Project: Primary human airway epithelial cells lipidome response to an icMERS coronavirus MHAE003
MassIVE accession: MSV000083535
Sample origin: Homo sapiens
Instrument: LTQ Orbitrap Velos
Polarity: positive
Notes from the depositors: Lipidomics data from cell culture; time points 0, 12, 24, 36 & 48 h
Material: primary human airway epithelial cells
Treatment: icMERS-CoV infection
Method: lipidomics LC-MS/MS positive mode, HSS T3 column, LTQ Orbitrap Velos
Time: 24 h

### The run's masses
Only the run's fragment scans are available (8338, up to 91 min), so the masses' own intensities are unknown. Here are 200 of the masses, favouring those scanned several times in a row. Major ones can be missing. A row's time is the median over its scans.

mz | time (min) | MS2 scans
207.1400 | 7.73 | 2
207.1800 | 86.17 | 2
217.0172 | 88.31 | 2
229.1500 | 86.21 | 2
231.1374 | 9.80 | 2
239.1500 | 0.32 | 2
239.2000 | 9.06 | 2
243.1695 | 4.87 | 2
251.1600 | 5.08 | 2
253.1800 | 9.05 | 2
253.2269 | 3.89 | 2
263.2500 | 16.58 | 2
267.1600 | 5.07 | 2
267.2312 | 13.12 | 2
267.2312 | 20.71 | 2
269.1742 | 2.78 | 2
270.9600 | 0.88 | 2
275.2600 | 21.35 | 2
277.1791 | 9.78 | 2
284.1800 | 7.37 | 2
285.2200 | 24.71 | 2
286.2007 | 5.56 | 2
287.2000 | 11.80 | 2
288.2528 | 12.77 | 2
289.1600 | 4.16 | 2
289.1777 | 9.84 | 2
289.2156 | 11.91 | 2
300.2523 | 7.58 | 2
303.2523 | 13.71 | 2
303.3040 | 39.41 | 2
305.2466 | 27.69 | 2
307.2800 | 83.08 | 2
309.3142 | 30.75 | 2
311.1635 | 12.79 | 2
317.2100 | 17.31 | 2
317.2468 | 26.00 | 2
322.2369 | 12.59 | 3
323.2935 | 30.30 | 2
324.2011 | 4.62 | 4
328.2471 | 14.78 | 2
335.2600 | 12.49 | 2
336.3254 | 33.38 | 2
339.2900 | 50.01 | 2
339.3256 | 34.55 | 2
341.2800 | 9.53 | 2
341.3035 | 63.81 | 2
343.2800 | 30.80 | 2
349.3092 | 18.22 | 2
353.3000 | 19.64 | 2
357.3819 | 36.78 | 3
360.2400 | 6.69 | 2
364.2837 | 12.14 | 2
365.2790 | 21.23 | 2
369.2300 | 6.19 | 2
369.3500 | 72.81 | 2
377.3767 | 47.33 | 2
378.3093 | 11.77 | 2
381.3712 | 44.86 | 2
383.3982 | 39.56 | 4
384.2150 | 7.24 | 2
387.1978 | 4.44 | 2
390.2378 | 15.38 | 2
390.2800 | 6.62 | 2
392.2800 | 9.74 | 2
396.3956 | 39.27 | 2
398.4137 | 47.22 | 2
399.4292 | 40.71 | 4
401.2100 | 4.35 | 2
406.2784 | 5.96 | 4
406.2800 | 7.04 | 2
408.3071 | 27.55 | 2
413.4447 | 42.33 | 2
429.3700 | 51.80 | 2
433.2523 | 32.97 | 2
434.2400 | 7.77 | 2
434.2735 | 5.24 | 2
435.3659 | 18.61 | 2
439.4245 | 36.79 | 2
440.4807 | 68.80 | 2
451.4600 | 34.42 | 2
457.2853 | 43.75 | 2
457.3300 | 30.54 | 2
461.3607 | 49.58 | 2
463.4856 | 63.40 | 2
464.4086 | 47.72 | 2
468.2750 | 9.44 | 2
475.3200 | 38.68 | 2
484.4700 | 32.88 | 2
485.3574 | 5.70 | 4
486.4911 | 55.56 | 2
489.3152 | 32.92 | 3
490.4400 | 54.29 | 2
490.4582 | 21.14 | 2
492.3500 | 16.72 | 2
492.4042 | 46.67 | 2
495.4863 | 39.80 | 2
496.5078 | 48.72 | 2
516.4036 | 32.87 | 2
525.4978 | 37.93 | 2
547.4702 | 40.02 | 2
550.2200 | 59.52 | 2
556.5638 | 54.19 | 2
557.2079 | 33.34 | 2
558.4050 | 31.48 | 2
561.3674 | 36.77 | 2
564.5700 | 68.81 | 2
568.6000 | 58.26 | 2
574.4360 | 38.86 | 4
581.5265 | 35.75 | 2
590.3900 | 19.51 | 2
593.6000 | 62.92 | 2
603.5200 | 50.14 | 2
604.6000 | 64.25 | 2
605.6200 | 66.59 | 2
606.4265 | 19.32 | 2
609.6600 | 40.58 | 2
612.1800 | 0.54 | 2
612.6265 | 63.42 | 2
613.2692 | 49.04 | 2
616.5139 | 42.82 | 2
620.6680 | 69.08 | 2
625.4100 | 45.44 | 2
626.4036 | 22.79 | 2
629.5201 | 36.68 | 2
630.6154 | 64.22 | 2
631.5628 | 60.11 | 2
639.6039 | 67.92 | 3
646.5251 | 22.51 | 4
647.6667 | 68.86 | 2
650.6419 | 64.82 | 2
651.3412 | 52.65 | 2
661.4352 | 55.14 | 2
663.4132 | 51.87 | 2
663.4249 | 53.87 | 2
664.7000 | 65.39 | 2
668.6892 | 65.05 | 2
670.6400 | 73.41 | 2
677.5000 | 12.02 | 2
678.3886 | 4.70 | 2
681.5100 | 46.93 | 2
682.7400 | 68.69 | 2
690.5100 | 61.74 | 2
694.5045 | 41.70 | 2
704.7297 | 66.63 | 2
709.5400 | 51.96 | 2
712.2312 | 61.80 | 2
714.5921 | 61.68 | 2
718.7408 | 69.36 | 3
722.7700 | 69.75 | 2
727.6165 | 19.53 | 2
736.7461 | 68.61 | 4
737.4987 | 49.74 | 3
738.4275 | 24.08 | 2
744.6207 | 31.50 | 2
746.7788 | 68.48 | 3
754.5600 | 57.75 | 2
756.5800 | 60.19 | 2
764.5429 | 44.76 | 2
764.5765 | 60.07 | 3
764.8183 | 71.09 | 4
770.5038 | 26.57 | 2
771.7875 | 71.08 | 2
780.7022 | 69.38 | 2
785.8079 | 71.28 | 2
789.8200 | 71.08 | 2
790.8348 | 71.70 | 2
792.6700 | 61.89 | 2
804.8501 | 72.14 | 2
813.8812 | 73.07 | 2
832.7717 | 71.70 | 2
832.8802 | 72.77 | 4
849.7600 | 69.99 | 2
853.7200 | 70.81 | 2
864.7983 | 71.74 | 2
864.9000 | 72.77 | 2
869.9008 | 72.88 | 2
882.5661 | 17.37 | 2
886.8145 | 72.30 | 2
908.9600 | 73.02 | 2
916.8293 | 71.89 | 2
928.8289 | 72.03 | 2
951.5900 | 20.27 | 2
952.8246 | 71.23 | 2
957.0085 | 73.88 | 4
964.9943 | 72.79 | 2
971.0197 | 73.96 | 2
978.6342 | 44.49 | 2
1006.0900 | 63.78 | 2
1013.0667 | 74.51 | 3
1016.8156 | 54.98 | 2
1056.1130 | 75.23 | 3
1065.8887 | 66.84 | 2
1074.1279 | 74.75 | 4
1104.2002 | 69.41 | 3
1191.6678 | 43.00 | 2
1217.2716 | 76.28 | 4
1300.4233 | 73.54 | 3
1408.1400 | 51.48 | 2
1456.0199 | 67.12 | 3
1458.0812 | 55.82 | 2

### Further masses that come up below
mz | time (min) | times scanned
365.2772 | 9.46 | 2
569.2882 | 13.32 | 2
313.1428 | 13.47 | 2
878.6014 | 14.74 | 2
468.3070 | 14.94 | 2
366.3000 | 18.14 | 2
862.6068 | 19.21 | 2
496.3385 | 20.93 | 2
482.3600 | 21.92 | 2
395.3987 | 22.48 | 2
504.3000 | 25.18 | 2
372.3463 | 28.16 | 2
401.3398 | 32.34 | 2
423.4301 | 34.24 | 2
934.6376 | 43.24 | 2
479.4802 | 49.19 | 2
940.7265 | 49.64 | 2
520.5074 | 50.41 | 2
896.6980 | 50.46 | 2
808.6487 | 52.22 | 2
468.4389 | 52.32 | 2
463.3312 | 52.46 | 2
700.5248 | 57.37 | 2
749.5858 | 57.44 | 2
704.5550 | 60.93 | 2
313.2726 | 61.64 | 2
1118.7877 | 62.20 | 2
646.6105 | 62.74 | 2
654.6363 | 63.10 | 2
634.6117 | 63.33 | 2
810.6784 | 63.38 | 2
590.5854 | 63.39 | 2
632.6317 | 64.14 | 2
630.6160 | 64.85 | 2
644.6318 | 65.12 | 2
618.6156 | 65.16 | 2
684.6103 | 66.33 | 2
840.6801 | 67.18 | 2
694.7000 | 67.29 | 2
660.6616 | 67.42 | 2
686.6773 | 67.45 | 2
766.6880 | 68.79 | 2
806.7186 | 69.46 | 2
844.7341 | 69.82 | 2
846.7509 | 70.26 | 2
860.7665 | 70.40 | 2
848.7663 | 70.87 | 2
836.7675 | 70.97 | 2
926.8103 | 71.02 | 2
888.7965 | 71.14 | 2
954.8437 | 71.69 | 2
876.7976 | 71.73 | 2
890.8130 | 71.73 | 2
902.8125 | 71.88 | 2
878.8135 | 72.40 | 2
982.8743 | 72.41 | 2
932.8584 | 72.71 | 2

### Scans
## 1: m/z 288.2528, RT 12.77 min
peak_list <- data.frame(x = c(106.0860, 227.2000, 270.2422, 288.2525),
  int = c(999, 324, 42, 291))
Likely Lauryl diethanolamide, CCCCCCCCCCCC(=O)N(CCO)CCO or a close isomer (C16H33NO3, [M+H]+). (p = 0.87). Class: Fatty Acyls.
Peaks: 288.2525 precursor; 270.2422 C16H32NO2+ loss of H2O; 227.2000 C14H27O2+ loss of C2H7NO; 106.0860 C4H12NO2+ loss of C12H22O

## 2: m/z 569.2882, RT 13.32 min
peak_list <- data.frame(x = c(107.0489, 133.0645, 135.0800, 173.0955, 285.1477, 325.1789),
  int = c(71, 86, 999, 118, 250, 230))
[M+H]+ of C36H40O6; a weak lead is CC(C)(c1ccc(O)cc1)c1ccc(OCC(O)COc2ccc(C(C)(C)c3ccc(OCC4CO4)cc3)cc2)cc1 or something close to it. (p = 0.51).
Peaks: 325.1789 C21H25O3+; 285.1477 C18H21O3+; 173.0955 C12H13O+; 135.0800 C9H11O+; 133.0645 C9H9O+; 107.0489 C7H7O+

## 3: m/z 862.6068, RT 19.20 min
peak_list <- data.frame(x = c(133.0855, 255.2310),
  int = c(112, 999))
Likely CCCCCCCCCCCCCC(=O)OCCOCCOCCOCCOCCOCCOCCOCCOCCOCCOCCOCCOCCOCCO or a close isomer (C42H84O16, [M+NH4]+). (p = 0.76).
Peaks: 255.2310 C16H31O2+; 133.0855 C6H13O3+

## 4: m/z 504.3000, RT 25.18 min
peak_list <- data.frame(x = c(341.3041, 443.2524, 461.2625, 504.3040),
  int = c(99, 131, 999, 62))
[M+Na]+ of LPE 18:0, C23H48NO7P. (p = 0.96).
Peaks: 504.3040 precursor; 461.2625 C21H43NaO7P+ loss of C2H5N; 443.2524 C21H41NaO6P+ loss of C2H7NO; 341.3041 C21H41O3+ loss of C2H7NNaO4P

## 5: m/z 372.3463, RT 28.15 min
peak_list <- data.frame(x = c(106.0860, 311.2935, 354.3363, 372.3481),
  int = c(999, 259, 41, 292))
Likely N,N-bis(2-hydroxyethyl)octadecanamide, CCCCCCCCCCCCCCCCCC(=O)N(CCO)CCO or a close isomer (C22H45NO3, [M+H]+). (p = 0.71).
Peaks: 372.3481 precursor; 354.3363 C22H44NO2+ loss of H2O; 311.2935 C20H39O2+ loss of C2H7NO; 106.0860 C4H12NO2+

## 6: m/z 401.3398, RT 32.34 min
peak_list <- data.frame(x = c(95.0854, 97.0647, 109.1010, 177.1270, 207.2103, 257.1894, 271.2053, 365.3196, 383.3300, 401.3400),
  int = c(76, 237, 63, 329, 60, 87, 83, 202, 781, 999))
[M+H]+ of C27H44O2. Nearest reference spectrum 7-alpha-hydroxy-4-cholesten-3-one, CC(C)CCCC(C)C1CCC2C3C(O)CC4=CC(=O)CCC4(C)C3CCC12C; the fit is partial, so an isomer is as likely. Alternative with the same formula: 7alpha-Hydroxy-4-cholesten-3-one (CC(C)CCCC(C)C1CCC2C3C(O)C=C4CC(=O)CCC4(C)C3CCC12C).
Peaks: 401.3400 precursor; 383.3300 C27H43O+ loss of H2O; 365.3196 C27H41+ loss of 2 H2O; 271.2053 C19H27O+ loss of C8H18O; 257.1894 C18H25O+ loss of C9H20O; 207.2103 C15H27+ loss of C12H18O2; 177.1270 C12H17O+; 109.1010 C8H13+; 97.0647 C6H9O+; 95.0854 C7H11+

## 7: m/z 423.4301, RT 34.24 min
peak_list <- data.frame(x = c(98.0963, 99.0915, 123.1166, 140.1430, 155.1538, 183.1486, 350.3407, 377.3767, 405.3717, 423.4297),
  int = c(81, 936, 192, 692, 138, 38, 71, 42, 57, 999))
[M+H]+ of C27H54N2O; a weak lead is N-(2,2,6,6-tetramethylpiperidin-4-yl)octadecanamide, CCCCCCCCCCCCCCCCCC(=O)NC1CC(C)(C)NC(C)(C)C1 or something close to it. (p = 0.65).
Peaks: 423.4297 precursor; 377.3767 C26H49O+ loss of CH6N2; 350.3407 C23H44NO+ loss of C4H11N; 183.1486 C10H19N2O+; 155.1538 C9H19N2+; 140.1430 C9H18N+; 123.1166 C9H15+; 99.0915 C5H11N2+; 98.0963 C6H12N+

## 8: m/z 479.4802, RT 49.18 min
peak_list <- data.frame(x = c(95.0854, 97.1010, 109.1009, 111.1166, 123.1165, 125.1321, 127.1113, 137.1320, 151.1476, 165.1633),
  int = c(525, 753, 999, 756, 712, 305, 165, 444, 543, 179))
Tentatively the lipid FA 32:1 (C32H62O2, [M+H]+). This scan alone may not settle the call. (p = 0.62).
Peaks: 165.1633 C12H21+; 151.1476 C11H19+; 137.1320 C10H17+; 127.1113 C8H15O+; 125.1321 C9H17+; 123.1165 C9H15+; 111.1166 C8H15+; 109.1009 C8H13+; 97.1010 C7H13+; 95.0854 C7H11+

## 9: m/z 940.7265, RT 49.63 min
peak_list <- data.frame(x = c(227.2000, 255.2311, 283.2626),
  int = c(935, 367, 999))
[M+NH4]+ of C50H98O14; a weak lead is CCCCCCCCCCCCCCCC(=O)OCCOCCOCCOCCOCCOCCOCCOCCOCCOCCOCCOC(=O)CCCCCCCCCCC or something close to it. (p = 0.63). Class: Glycerolipids.
Peaks: 283.2626 C18H35O2+; 255.2311 C16H31O2+; 227.2000 C14H27O2+

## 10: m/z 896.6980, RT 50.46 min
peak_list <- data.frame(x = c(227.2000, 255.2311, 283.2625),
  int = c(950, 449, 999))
[M+NH4]+ of C48H94O13; a weak lead is CCCCCCCCCCCCCCCC(=O)OCCOCCOCCOCCOCCOCCOCCOCCOCCOCCOC(=O)CCCCCCCCCCC or something close to it. (p = 0.59). Class: Glycerolipids.
Peaks: 283.2625 C18H35O2+; 255.2311 C16H31O2+; 227.2000 C14H27O2+

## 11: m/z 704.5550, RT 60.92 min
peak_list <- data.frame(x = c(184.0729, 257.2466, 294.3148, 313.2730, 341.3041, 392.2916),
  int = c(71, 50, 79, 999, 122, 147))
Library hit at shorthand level: PE O-34:1 | C39H78NO7P | [M+H]+. Sum composition; the individual chains are not resolved.
Peaks: 392.2916 C20H43NO4P+; 341.3041 C21H41O3+; 313.2730 C19H37O3+; 294.3148 C20H40N+; 257.2466 C16H33O2+; 184.0729 C5H15NO4P+

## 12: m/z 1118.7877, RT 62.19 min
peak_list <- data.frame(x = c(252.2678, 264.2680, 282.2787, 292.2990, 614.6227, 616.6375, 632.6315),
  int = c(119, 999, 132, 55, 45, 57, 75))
[M+H-H2O]+ of C60H113NO18; a weak lead is CCCCCCCCCCCCCC=CC(O)C(COC1OC(CO)C(OC2OC(CO)C(OC3OC(CO)C(O)C(O)C3O)C(O)C2O)C(O)C1O)NC(=O)CCCCCCCCCCCCCCCCCCCCCCC or something close to it. (p = 0.53).
Possible structures for C60H113NO18 [M+H-H2O]+ (probability): CCCCCCCCCCCCCC=CC(O)C(COC1OC(CO)C(OC2OC(CO)C(OC3OC(CO)C(O)C(O)C3O)C(O)C2O)C(O)C1O)NC(=O)CCCCCCCCCCCCCCCCCCCCCCC: 0.25; CCCCCCCCCCCCCC=CC(O)C(COC1OC(CO)C(O)C(OC2OC(CO)C(O)C(O)C2O)C1OC1OC(CO)C(O)C(O)C1O)NC(=O)CCCCCCCCCCCCCCCCCCCCCCC: 0.07; CCCCCCCCCCCCCC=CC(O)C(COC1OC(COC2OC(CO)C(OC3OC(CO)C(O)C(O)C3O)C(O)C2O)C(O)C(O)C1O)NC(=O)CCCCCCCCCCCCCCCCCCCCCCC: 0.06; iGb3Cer d18:1/24:0, CCCCCCCCCCCCCC=CC(O)C(COC1OC(CO)C(OC2OC(CO)C(O)C(OC3OC(CO)C(O)C(O)C3O)C2O)C(O)C1O)NC(=O)CCCCCCCCCCCCCCCCCCCCCCC: 0.06; something else: 0.56
Peaks: 632.6315 C42H82NO2+; 616.6375 C42H82NO+; 292.2990 C20H38N+; 282.2787 C18H36NO+; 264.2680 C18H34N+; 252.2678 C17H34N+

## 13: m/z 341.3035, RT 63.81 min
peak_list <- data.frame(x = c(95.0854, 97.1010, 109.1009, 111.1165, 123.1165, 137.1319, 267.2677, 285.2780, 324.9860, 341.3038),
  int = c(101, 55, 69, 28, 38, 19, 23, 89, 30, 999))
Likely the lipid MG 18:0 (C21H42O4, [M+H-H2O]+). (p = 0.83).
Peaks: 341.3038 precursor; 285.2780 C18H37O2+ loss of C3H4O; 267.2677 C18H35O+ loss of C3H6O2; 137.1319 C10H17+; 123.1165 C9H15+; 111.1165 C8H15+; 109.1009 C8H13+; 97.1010 C7H13+; 95.0854 C7H11+

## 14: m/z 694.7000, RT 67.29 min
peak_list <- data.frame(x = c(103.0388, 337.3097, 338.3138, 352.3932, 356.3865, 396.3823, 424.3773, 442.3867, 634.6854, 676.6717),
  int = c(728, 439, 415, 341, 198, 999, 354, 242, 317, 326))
Tentatively the lipid Cer 45:0;O2 (C45H91NO3, [M+H]+). (p = 0.68).
Peaks: 634.6854 C43H88NO+ loss of C2H4O2; 396.3823 C25H50NO2+; 356.3865 C23H50NO+; 352.3932 C24H50N+; 337.3097 C22H41O2+; 103.0388 C4H7O3+

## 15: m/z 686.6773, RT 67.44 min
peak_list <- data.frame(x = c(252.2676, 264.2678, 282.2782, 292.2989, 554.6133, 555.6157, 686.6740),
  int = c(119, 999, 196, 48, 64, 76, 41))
The fragments point to ceramide: Cer 18:1;O2/28:1, C46H89NO3, [M+H-H2O]+.
Peaks: 686.6740 precursor; 292.2989 C20H38N+; 282.2782 C18H36NO+; 264.2678 C18H34N+; 252.2676 C17H34N+

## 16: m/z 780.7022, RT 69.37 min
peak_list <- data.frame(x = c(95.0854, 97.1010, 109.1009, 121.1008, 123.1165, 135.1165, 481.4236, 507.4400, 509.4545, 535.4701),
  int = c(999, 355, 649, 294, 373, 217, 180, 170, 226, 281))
Lipid: TG 45:1 (C48H90O6, [M+NH4]+).
Peaks: 535.4701 C34H63O4+; 509.4545 C32H61O4+; 507.4400 C32H59O4+; 481.4236 C30H57O4+; 135.1165 C10H15+; 123.1165 C9H15+; 121.1008 C9H13+; 109.1009 C8H13+; 97.1010 C7H13+; 95.0854 C7H11+

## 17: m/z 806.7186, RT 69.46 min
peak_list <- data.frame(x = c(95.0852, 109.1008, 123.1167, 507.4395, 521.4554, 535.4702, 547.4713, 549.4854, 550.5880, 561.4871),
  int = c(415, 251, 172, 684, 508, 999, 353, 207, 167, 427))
[M+NH4]+ of TG 47:2, C50H92O6 (rule-based lipid annotation).
Peaks: 561.4871 C36H65O4+; 550.5880 C37H76NO+; 549.4854 C35H65O4+; 547.4713 C35H63O4+; 535.4702 C34H63O4+; 521.4554 C33H61O4+; 507.4395 C32H59O4+; 123.1167 C9H15+; 109.1008 C8H13+; 95.0852 C7H11+

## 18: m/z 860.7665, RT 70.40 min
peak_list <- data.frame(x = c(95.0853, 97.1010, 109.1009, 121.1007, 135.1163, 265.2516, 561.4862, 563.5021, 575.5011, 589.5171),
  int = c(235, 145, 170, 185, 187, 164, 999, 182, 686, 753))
[M+NH4]+ of TG 51:3, C54H98O6 (rule-based lipid annotation).
Peaks: 589.5171 C38H69O4+; 575.5011 C37H67O4+; 563.5021 C36H67O4+; 561.4862 C36H65O4+; 265.2516 C18H33O+; 135.1163 C10H15+; 121.1007 C9H13+; 109.1009 C8H13+; 97.1010 C7H13+; 95.0853 C7H11+

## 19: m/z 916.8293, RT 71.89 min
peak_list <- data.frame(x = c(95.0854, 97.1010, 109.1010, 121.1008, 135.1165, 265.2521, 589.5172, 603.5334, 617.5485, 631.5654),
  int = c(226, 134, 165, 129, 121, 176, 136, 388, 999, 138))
Level 3: TG 55:3 | C58H106O6 | [M+NH4]+. Sum composition; the individual chains are not resolved.
Peaks: 631.5654 C41H75O4+; 617.5485 C40H73O4+; 603.5334 C39H71O4+; 589.5172 C38H69O4+; 265.2521 C18H33O+; 135.1165 C10H15+; 121.1008 C9H13+; 109.1010 C8H13+; 97.1010 C7H13+; 95.0854 C7H11+

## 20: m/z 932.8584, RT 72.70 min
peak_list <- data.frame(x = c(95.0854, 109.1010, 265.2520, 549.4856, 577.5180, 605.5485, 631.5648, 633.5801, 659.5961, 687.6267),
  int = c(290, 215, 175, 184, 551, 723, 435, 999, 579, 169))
[M+NH4]+ of TG 56:2, C59H110O6 (rule-based lipid annotation).
Peaks: 687.6267 C45H83O4+; 659.5961 C43H79O4+; 633.5801 C41H77O4+; 631.5648 C41H75O4+; 605.5485 C39H73O4+; 577.5180 C37H69O4+; 549.4856 C35H65O4+; 265.2520 C18H33O+; 109.1010 C8H13+; 95.0854 C7H11+

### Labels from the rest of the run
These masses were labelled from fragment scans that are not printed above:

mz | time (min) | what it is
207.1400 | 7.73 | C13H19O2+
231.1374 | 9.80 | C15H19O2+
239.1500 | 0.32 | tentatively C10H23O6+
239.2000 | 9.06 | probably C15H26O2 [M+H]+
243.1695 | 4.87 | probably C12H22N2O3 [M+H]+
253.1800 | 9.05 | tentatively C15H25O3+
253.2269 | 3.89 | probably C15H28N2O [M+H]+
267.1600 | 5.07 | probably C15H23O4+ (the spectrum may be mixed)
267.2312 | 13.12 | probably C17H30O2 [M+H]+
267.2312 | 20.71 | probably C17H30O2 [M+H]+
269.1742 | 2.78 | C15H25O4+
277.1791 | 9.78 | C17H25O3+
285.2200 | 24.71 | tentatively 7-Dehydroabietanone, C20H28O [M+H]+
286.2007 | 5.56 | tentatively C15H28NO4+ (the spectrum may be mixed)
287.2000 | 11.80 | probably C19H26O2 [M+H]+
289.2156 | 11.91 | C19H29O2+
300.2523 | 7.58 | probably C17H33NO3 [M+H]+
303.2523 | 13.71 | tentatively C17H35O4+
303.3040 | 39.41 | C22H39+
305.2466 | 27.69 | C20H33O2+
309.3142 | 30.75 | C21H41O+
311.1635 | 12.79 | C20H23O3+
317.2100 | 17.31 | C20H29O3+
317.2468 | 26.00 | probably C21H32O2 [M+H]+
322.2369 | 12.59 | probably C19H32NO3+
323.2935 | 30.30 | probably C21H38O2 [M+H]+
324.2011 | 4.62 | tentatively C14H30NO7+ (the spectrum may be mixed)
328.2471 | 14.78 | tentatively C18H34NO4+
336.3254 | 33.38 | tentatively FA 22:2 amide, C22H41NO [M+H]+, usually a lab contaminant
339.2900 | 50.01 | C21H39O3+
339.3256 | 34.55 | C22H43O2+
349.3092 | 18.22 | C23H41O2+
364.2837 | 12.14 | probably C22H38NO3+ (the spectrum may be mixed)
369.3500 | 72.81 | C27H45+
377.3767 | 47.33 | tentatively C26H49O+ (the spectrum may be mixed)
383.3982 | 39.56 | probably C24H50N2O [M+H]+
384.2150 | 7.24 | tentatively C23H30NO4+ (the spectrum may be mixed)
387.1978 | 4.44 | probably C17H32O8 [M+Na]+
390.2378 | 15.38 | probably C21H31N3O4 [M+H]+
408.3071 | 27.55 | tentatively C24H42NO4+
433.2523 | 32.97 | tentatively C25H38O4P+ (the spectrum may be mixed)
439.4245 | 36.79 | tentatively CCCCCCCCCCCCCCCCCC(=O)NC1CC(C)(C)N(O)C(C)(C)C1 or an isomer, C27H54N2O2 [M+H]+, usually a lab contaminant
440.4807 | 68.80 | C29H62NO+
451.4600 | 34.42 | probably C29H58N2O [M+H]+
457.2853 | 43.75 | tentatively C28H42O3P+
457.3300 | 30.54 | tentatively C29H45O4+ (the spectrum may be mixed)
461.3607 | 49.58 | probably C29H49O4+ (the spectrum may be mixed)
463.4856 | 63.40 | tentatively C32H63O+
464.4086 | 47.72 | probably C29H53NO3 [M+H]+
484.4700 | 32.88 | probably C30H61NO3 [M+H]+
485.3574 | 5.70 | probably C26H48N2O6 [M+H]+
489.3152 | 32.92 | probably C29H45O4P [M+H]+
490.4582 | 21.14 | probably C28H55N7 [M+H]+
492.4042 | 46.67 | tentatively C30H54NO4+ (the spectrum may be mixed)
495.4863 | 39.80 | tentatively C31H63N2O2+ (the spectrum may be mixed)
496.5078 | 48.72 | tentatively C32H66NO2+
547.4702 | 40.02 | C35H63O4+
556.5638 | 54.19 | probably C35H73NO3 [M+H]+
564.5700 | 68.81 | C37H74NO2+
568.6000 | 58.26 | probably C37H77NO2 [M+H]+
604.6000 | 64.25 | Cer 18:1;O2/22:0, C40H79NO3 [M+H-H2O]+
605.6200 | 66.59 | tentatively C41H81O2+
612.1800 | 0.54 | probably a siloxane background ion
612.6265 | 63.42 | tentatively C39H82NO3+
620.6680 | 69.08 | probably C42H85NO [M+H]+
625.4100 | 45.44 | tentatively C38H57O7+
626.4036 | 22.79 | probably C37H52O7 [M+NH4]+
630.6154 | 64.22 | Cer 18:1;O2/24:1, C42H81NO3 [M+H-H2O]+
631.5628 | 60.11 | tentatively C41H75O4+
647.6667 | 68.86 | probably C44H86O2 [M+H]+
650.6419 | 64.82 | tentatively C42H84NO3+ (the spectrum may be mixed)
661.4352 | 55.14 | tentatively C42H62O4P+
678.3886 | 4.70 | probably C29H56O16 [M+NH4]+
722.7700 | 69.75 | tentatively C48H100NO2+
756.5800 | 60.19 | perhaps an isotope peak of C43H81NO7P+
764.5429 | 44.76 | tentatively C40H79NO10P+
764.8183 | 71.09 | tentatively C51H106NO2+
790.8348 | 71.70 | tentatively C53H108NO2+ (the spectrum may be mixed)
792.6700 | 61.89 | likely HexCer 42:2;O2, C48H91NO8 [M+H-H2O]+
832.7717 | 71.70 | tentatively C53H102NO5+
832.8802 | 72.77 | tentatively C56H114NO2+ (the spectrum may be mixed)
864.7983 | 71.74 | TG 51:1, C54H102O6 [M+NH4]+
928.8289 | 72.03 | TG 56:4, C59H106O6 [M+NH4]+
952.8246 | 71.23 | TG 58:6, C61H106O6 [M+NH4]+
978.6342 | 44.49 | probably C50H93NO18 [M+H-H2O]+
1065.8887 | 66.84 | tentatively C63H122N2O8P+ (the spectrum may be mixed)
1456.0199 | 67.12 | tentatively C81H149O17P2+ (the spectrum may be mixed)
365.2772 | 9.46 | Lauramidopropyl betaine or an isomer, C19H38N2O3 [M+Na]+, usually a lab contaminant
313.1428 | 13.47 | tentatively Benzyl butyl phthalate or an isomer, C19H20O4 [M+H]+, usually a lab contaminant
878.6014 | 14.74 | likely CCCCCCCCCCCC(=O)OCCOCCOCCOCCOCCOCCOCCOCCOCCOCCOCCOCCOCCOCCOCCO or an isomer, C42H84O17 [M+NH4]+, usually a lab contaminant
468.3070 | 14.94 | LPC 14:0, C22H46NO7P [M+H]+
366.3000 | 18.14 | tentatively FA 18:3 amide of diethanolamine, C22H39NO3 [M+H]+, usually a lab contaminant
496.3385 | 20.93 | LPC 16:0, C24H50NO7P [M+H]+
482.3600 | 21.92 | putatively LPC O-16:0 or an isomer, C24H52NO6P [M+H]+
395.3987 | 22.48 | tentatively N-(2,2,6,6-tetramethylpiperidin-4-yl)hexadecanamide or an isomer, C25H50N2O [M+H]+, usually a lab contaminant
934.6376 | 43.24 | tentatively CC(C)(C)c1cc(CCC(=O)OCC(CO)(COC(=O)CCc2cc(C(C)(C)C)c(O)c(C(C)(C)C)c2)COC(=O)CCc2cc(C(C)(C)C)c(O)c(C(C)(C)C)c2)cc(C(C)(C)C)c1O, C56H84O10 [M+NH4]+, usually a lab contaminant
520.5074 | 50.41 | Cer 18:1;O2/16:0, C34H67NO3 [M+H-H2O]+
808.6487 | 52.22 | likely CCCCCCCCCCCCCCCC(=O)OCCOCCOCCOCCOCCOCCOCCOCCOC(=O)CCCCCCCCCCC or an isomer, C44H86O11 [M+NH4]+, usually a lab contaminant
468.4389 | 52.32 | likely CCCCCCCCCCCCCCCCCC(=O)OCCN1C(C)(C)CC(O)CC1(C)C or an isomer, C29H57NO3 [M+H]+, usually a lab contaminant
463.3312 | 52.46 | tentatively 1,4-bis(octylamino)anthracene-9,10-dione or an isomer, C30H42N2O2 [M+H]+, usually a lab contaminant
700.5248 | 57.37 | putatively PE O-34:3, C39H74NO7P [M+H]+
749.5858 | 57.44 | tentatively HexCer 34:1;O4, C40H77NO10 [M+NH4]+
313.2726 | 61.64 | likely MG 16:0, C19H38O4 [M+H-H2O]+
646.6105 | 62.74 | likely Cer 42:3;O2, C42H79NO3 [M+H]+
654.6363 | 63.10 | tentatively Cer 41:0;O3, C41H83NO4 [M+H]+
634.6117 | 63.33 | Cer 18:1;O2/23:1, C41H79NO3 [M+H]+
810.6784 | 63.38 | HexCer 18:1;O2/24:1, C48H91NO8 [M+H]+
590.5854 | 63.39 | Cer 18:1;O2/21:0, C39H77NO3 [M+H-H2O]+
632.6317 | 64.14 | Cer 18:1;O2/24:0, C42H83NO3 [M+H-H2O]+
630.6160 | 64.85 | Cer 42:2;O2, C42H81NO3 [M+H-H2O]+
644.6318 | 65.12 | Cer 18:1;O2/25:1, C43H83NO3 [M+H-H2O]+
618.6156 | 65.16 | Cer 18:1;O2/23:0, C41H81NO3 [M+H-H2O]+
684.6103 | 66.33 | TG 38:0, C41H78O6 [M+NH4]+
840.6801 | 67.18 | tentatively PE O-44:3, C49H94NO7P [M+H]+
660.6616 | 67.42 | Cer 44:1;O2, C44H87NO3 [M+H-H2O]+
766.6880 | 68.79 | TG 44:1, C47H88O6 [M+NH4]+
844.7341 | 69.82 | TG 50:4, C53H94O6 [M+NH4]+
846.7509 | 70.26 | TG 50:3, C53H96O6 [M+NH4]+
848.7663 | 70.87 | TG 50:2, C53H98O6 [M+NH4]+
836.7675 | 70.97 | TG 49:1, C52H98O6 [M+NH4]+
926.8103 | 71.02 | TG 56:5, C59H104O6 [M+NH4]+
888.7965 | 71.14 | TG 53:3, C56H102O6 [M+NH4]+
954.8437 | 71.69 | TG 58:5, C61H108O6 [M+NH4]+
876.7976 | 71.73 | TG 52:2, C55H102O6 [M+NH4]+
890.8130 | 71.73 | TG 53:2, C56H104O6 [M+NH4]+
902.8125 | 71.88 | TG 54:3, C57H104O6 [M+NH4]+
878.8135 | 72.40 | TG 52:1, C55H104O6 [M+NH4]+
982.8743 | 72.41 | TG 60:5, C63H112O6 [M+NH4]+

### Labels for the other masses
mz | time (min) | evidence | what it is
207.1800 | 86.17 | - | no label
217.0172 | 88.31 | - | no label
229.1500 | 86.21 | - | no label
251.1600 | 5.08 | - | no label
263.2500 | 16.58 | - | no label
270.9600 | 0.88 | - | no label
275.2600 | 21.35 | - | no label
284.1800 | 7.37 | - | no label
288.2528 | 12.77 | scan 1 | likely Lauryl diethanolamide or an isomer, C16H33NO3 [M+H]+, usually a lab contaminant
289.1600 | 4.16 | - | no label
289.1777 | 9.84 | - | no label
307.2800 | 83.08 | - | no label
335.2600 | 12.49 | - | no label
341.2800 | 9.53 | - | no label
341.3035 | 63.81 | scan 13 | likely MG 18:0, C21H42O4 [M+H-H2O]+
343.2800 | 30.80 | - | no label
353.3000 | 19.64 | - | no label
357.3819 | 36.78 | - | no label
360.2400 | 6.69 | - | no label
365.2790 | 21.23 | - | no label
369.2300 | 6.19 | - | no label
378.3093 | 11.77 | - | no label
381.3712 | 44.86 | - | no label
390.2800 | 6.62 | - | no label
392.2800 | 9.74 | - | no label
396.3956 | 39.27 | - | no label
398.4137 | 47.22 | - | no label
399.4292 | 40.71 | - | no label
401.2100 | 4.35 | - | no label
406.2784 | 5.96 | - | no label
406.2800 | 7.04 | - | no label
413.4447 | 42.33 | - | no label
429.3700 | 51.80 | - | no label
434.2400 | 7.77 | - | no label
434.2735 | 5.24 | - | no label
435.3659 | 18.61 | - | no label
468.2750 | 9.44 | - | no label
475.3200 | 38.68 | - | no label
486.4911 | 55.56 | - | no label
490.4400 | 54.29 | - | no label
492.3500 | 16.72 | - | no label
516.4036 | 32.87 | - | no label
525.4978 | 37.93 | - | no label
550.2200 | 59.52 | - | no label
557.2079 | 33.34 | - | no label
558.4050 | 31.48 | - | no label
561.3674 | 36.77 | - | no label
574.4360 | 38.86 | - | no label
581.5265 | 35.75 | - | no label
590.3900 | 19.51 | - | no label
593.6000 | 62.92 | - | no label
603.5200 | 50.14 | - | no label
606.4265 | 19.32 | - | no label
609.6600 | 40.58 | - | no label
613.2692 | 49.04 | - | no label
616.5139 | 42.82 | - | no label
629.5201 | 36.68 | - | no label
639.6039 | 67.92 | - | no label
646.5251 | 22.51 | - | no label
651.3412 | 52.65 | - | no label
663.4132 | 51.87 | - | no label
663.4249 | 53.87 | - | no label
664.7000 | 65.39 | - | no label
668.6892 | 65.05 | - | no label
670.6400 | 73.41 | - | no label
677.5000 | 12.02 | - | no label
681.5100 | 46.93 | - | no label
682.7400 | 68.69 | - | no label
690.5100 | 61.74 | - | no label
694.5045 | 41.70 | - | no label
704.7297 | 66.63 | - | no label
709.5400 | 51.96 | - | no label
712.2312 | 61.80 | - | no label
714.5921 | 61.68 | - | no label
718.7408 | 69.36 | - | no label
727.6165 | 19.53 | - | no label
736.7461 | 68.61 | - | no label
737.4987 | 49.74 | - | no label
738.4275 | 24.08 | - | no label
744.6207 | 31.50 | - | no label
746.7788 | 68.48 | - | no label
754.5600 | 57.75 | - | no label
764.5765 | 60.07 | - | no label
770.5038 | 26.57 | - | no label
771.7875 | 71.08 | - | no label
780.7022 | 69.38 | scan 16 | TG 45:1, C48H90O6 [M+NH4]+
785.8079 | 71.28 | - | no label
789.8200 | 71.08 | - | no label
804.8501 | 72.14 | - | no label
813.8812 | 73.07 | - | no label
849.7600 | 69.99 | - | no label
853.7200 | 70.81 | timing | probably [M+Na]+ of the molecule that gives 848.7663 (TG 50:2)
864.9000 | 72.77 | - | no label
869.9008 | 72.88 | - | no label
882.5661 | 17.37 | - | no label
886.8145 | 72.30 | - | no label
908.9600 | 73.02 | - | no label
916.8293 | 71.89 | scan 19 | TG 55:3, C58H106O6 [M+NH4]+
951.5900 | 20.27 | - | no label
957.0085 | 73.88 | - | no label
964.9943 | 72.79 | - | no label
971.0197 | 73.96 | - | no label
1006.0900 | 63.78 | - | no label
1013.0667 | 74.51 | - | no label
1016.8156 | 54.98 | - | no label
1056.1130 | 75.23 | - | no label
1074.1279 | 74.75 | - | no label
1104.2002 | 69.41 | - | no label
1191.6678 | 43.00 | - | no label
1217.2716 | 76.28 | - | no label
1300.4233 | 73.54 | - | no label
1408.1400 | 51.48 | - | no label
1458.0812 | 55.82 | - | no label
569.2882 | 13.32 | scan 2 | tentatively CC(C)(c1ccc(O)cc1)c1ccc(OCC(O)COc2ccc(C(C)(C)c3ccc(OCC4CO4)cc3)cc2)cc1 or an isomer, C36H40O6 [M+H]+, usually a lab contaminant
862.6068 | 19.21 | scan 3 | likely CCCCCCCCCCCCCC(=O)OCCOCCOCCOCCOCCOCCOCCOCCOCCOCCOCCOCCOCCOCCO or an isomer, C42H84O16 [M+NH4]+, usually a lab contaminant
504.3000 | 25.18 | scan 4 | LPE 18:0, C23H48NO7P [M+Na]+
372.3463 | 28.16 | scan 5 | likely N,N-bis(2-hydroxyethyl)octadecanamide or an isomer, C22H45NO3 [M+H]+, usually a lab contaminant
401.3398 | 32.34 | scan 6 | tentatively 7-alpha-hydroxy-4-cholesten-3-one or an isomer, C27H44O2 [M+H]+
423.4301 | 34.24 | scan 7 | tentatively N-(2,2,6,6-tetramethylpiperidin-4-yl)octadecanamide or an isomer, C27H54N2O [M+H]+, usually a lab contaminant
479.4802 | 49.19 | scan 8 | tentatively FA 32:1, C32H62O2 [M+H]+
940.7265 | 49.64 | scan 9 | tentatively CCCCCCCCCCCCCCCC(=O)OCCOCCOCCOCCOCCOCCOCCOCCOCCOCCOCCOC(=O)CCCCCCCCCCC or an isomer, C50H98O14 [M+NH4]+, usually a lab contaminant
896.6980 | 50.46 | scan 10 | tentatively CCCCCCCCCCCCCCCC(=O)OCCOCCOCCOCCOCCOCCOCCOCCOCCOCCOC(=O)CCCCCCCCCCC or an isomer, C48H94O13 [M+NH4]+, usually a lab contaminant
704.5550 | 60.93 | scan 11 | putatively PE O-34:1, C39H78NO7P [M+H]+
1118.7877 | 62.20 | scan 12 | tentatively CCCCCCCCCCCCCC=CC(O)C(COC1OC(CO)C(OC2OC(CO)C(OC3OC(CO)C(O)C(O)C3O)C(O)C2O)C(O)C1O)NC(=O)CCCCCCCCCCCCCCCCCCCCCCC or an isomer, C60H113NO18 [M+H-H2O]+
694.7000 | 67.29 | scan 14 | tentatively Cer 45:0;O2, C45H91NO3 [M+H]+
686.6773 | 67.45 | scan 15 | Cer 18:1;O2/28:1, C46H89NO3 [M+H-H2O]+
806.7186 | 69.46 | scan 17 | TG 47:2, C50H92O6 [M+NH4]+
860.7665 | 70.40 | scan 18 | TG 51:3, C54H98O6 [M+NH4]+
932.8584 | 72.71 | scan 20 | TG 56:2, C59H110O6 [M+NH4]+

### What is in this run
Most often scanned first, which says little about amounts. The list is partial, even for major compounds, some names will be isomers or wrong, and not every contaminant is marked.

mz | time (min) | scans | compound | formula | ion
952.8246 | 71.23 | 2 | TG 58:6 | C61H106O6 | [M+NH4]+
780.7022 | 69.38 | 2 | TG 45:1 | C48H90O6 | [M+NH4]+
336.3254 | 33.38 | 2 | tentatively FA 22:2 amide, usually a lab contaminant | C22H41NO | [M+H]+
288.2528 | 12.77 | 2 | likely Lauryl diethanolamide or an isomer, usually a lab contaminant | C16H33NO3 | [M+H]+
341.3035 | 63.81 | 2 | likely MG 18:0 | C21H42O4 | [M+H-H2O]+
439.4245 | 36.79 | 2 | tentatively CCCCCCCCCCCCCCCCCC(=O)NC1CC(C)(C)N(O)C(C)(C)C1 or an isomer, usually a lab contaminant | C27H54N2O2 | [M+H]+
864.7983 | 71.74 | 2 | TG 51:1 | C54H102O6 | [M+NH4]+
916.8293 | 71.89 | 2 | TG 55:3 | C58H106O6 | [M+NH4]+
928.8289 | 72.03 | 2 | TG 56:4 | C59H106O6 | [M+NH4]+
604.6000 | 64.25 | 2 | Cer 18:1;O2/22:0 | C40H79NO3 | [M+H-H2O]+
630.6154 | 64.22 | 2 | Cer 18:1;O2/24:1 | C42H81NO3 | [M+H-H2O]+
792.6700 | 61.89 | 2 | likely HexCer 42:2;O2 | C48H91NO8 | [M+H-H2O]+
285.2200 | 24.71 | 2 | tentatively 7-Dehydroabietanone | C20H28O | [M+H]+
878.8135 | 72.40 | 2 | TG 52:1 | C55H104O6 | [M+NH4]+
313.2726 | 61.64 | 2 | likely MG 16:0 | C19H38O4 | [M+H-H2O]+
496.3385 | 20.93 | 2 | LPC 16:0 | C24H50NO7P | [M+H]+
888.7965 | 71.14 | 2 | TG 53:3 | C56H102O6 | [M+NH4]+
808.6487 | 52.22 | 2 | likely CCCCCCCCCCCCCCCC(=O)OCCOCCOCCOCCOCCOCCOCCOCCOC(=O)CCCCCCCCCCC or an isomer, usually a lab contaminant | C44H86O11 | [M+NH4]+
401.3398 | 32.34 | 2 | tentatively 7-alpha-hydroxy-4-cholesten-3-one or an isomer | C27H44O2 | [M+H]+
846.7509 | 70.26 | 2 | TG 50:3 | C53H96O6 | [M+NH4]+
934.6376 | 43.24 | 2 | tentatively CC(C)(C)c1cc(CCC(=O)OCC(CO)(COC(=O)CCc2cc(C(C)(C)C)c(O)c(C(C)(C)C)c2)COC(=O)CCc2cc(C(C)(C)C)c(O)c(C(C)(C)C)c2)cc(C(C)(C)C)c1O, usually a lab contaminant | C56H84O10 | [M+NH4]+
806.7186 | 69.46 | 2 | TG 47:2 | C50H92O6 | [M+NH4]+
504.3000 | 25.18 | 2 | LPE 18:0 | C23H48NO7P | [M+Na]+
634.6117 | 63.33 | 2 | Cer 18:1;O2/23:1 | C41H79NO3 | [M+H]+
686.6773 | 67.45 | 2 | Cer 18:1;O2/28:1 | C46H89NO3 | [M+H-H2O]+
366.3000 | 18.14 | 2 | tentatively FA 18:3 amide of diethanolamine, usually a lab contaminant | C22H39NO3 | [M+H]+
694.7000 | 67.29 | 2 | tentatively Cer 45:0;O2 | C45H91NO3 | [M+H]+
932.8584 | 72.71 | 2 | TG 56:2 | C59H110O6 | [M+NH4]+
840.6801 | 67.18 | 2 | tentatively PE O-44:3 | C49H94NO7P | [M+H]+
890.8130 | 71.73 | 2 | TG 53:2 | C56H104O6 | [M+NH4]+
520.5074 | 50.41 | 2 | Cer 18:1;O2/16:0 | C34H67NO3 | [M+H-H2O]+
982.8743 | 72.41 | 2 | TG 60:5 | C63H112O6 | [M+NH4]+
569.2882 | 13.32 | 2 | tentatively CC(C)(c1ccc(O)cc1)c1ccc(OCC(O)COc2ccc(C(C)(C)c3ccc(OCC4CO4)cc3)cc2)cc1 or an isomer, usually a lab contaminant | C36H40O6 | [M+H]+
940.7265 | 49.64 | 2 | tentatively CCCCCCCCCCCCCCCC(=O)OCCOCCOCCOCCOCCOCCOCCOCCOCCOCCOCCOC(=O)CCCCCCCCCCC or an isomer, usually a lab contaminant | C50H98O14 | [M+NH4]+
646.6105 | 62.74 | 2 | likely Cer 42:3;O2 | C42H79NO3 | [M+H]+
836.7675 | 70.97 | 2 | TG 49:1 | C52H98O6 | [M+NH4]+
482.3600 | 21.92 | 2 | putatively LPC O-16:0 or an isomer | C24H52NO6P | [M+H]+
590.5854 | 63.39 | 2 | Cer 18:1;O2/21:0 | C39H77NO3 | [M+H-H2O]+
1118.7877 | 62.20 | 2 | tentatively CCCCCCCCCCCCCC=CC(O)C(COC1OC(CO)C(OC2OC(CO)C(OC3OC(CO)C(O)C(O)C3O)C(O)C2O)C(O)C1O)NC(=O)CCCCCCCCCCCCCCCCCCCCCCC or an isomer | C60H113NO18 | [M+H-H2O]+
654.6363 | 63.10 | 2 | tentatively Cer 41:0;O3 | C41H83NO4 | [M+H]+
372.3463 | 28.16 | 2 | likely N,N-bis(2-hydroxyethyl)octadecanamide or an isomer, usually a lab contaminant | C22H45NO3 | [M+H]+
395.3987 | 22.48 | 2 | tentatively N-(2,2,6,6-tetramethylpiperidin-4-yl)hexadecanamide or an isomer, usually a lab contaminant | C25H50N2O | [M+H]+
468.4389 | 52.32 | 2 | likely CCCCCCCCCCCCCCCCCC(=O)OCCN1C(C)(C)CC(O)CC1(C)C or an isomer, usually a lab contaminant | C29H57NO3 | [M+H]+
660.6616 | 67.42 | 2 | Cer 44:1;O2 | C44H87NO3 | [M+H-H2O]+
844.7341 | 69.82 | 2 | TG 50:4 | C53H94O6 | [M+NH4]+
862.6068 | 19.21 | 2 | likely CCCCCCCCCCCCCC(=O)OCCOCCOCCOCCOCCOCCOCCOCCOCCOCCOCCOCCOCCOCCO or an isomer, usually a lab contaminant | C42H84O16 | [M+NH4]+
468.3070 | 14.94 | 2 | LPC 14:0 | C22H46NO7P | [M+H]+
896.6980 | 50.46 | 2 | tentatively CCCCCCCCCCCCCCCC(=O)OCCOCCOCCOCCOCCOCCOCCOCCOCCOCCOC(=O)CCCCCCCCCCC or an isomer, usually a lab contaminant | C48H94O13 | [M+NH4]+
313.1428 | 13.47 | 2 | tentatively Benzyl butyl phthalate or an isomer, usually a lab contaminant | C19H20O4 | [M+H]+
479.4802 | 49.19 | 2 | tentatively FA 32:1 | C32H62O2 | [M+H]+
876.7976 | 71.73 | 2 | TG 52:2 | C55H102O6 | [M+NH4]+
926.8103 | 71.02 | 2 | TG 56:5 | C59H104O6 | [M+NH4]+
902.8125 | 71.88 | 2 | TG 54:3 | C57H104O6 | [M+NH4]+
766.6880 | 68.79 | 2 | TG 44:1 | C47H88O6 | [M+NH4]+
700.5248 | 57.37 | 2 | putatively PE O-34:3 | C39H74NO7P | [M+H]+
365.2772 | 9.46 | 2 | Lauramidopropyl betaine or an isomer, usually a lab contaminant | C19H38N2O3 | [M+Na]+
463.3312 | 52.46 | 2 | tentatively 1,4-bis(octylamino)anthracene-9,10-dione or an isomer, usually a lab contaminant | C30H42N2O2 | [M+H]+
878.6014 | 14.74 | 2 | likely CCCCCCCCCCCC(=O)OCCOCCOCCOCCOCCOCCOCCOCCOCCOCCOCCOCCOCCOCCOCCO or an isomer, usually a lab contaminant | C42H84O17 | [M+NH4]+
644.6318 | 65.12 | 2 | Cer 18:1;O2/25:1 | C43H83NO3 | [M+H-H2O]+
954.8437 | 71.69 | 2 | TG 58:5 | C61H108O6 | [M+NH4]+
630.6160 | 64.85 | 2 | Cer 42:2;O2 | C42H81NO3 | [M+H-H2O]+
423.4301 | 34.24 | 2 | tentatively N-(2,2,6,6-tetramethylpiperidin-4-yl)octadecanamide or an isomer, usually a lab contaminant | C27H54N2O | [M+H]+
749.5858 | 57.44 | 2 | tentatively HexCer 34:1;O4 | C40H77NO10 | [M+NH4]+
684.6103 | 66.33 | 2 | TG 38:0 | C41H78O6 | [M+NH4]+
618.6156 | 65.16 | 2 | Cer 18:1;O2/23:0 | C41H81NO3 | [M+H-H2O]+
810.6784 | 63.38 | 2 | HexCer 18:1;O2/24:1 | C48H91NO8 | [M+H]+
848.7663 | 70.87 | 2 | TG 50:2 | C53H98O6 | [M+NH4]+
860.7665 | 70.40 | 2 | TG 51:3 | C54H98O6 | [M+NH4]+
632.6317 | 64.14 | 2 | Cer 18:1;O2/24:0 | C42H83NO3 | [M+H-H2O]+
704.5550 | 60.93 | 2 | putatively PE O-34:1 | C39H78NO7P | [M+H]+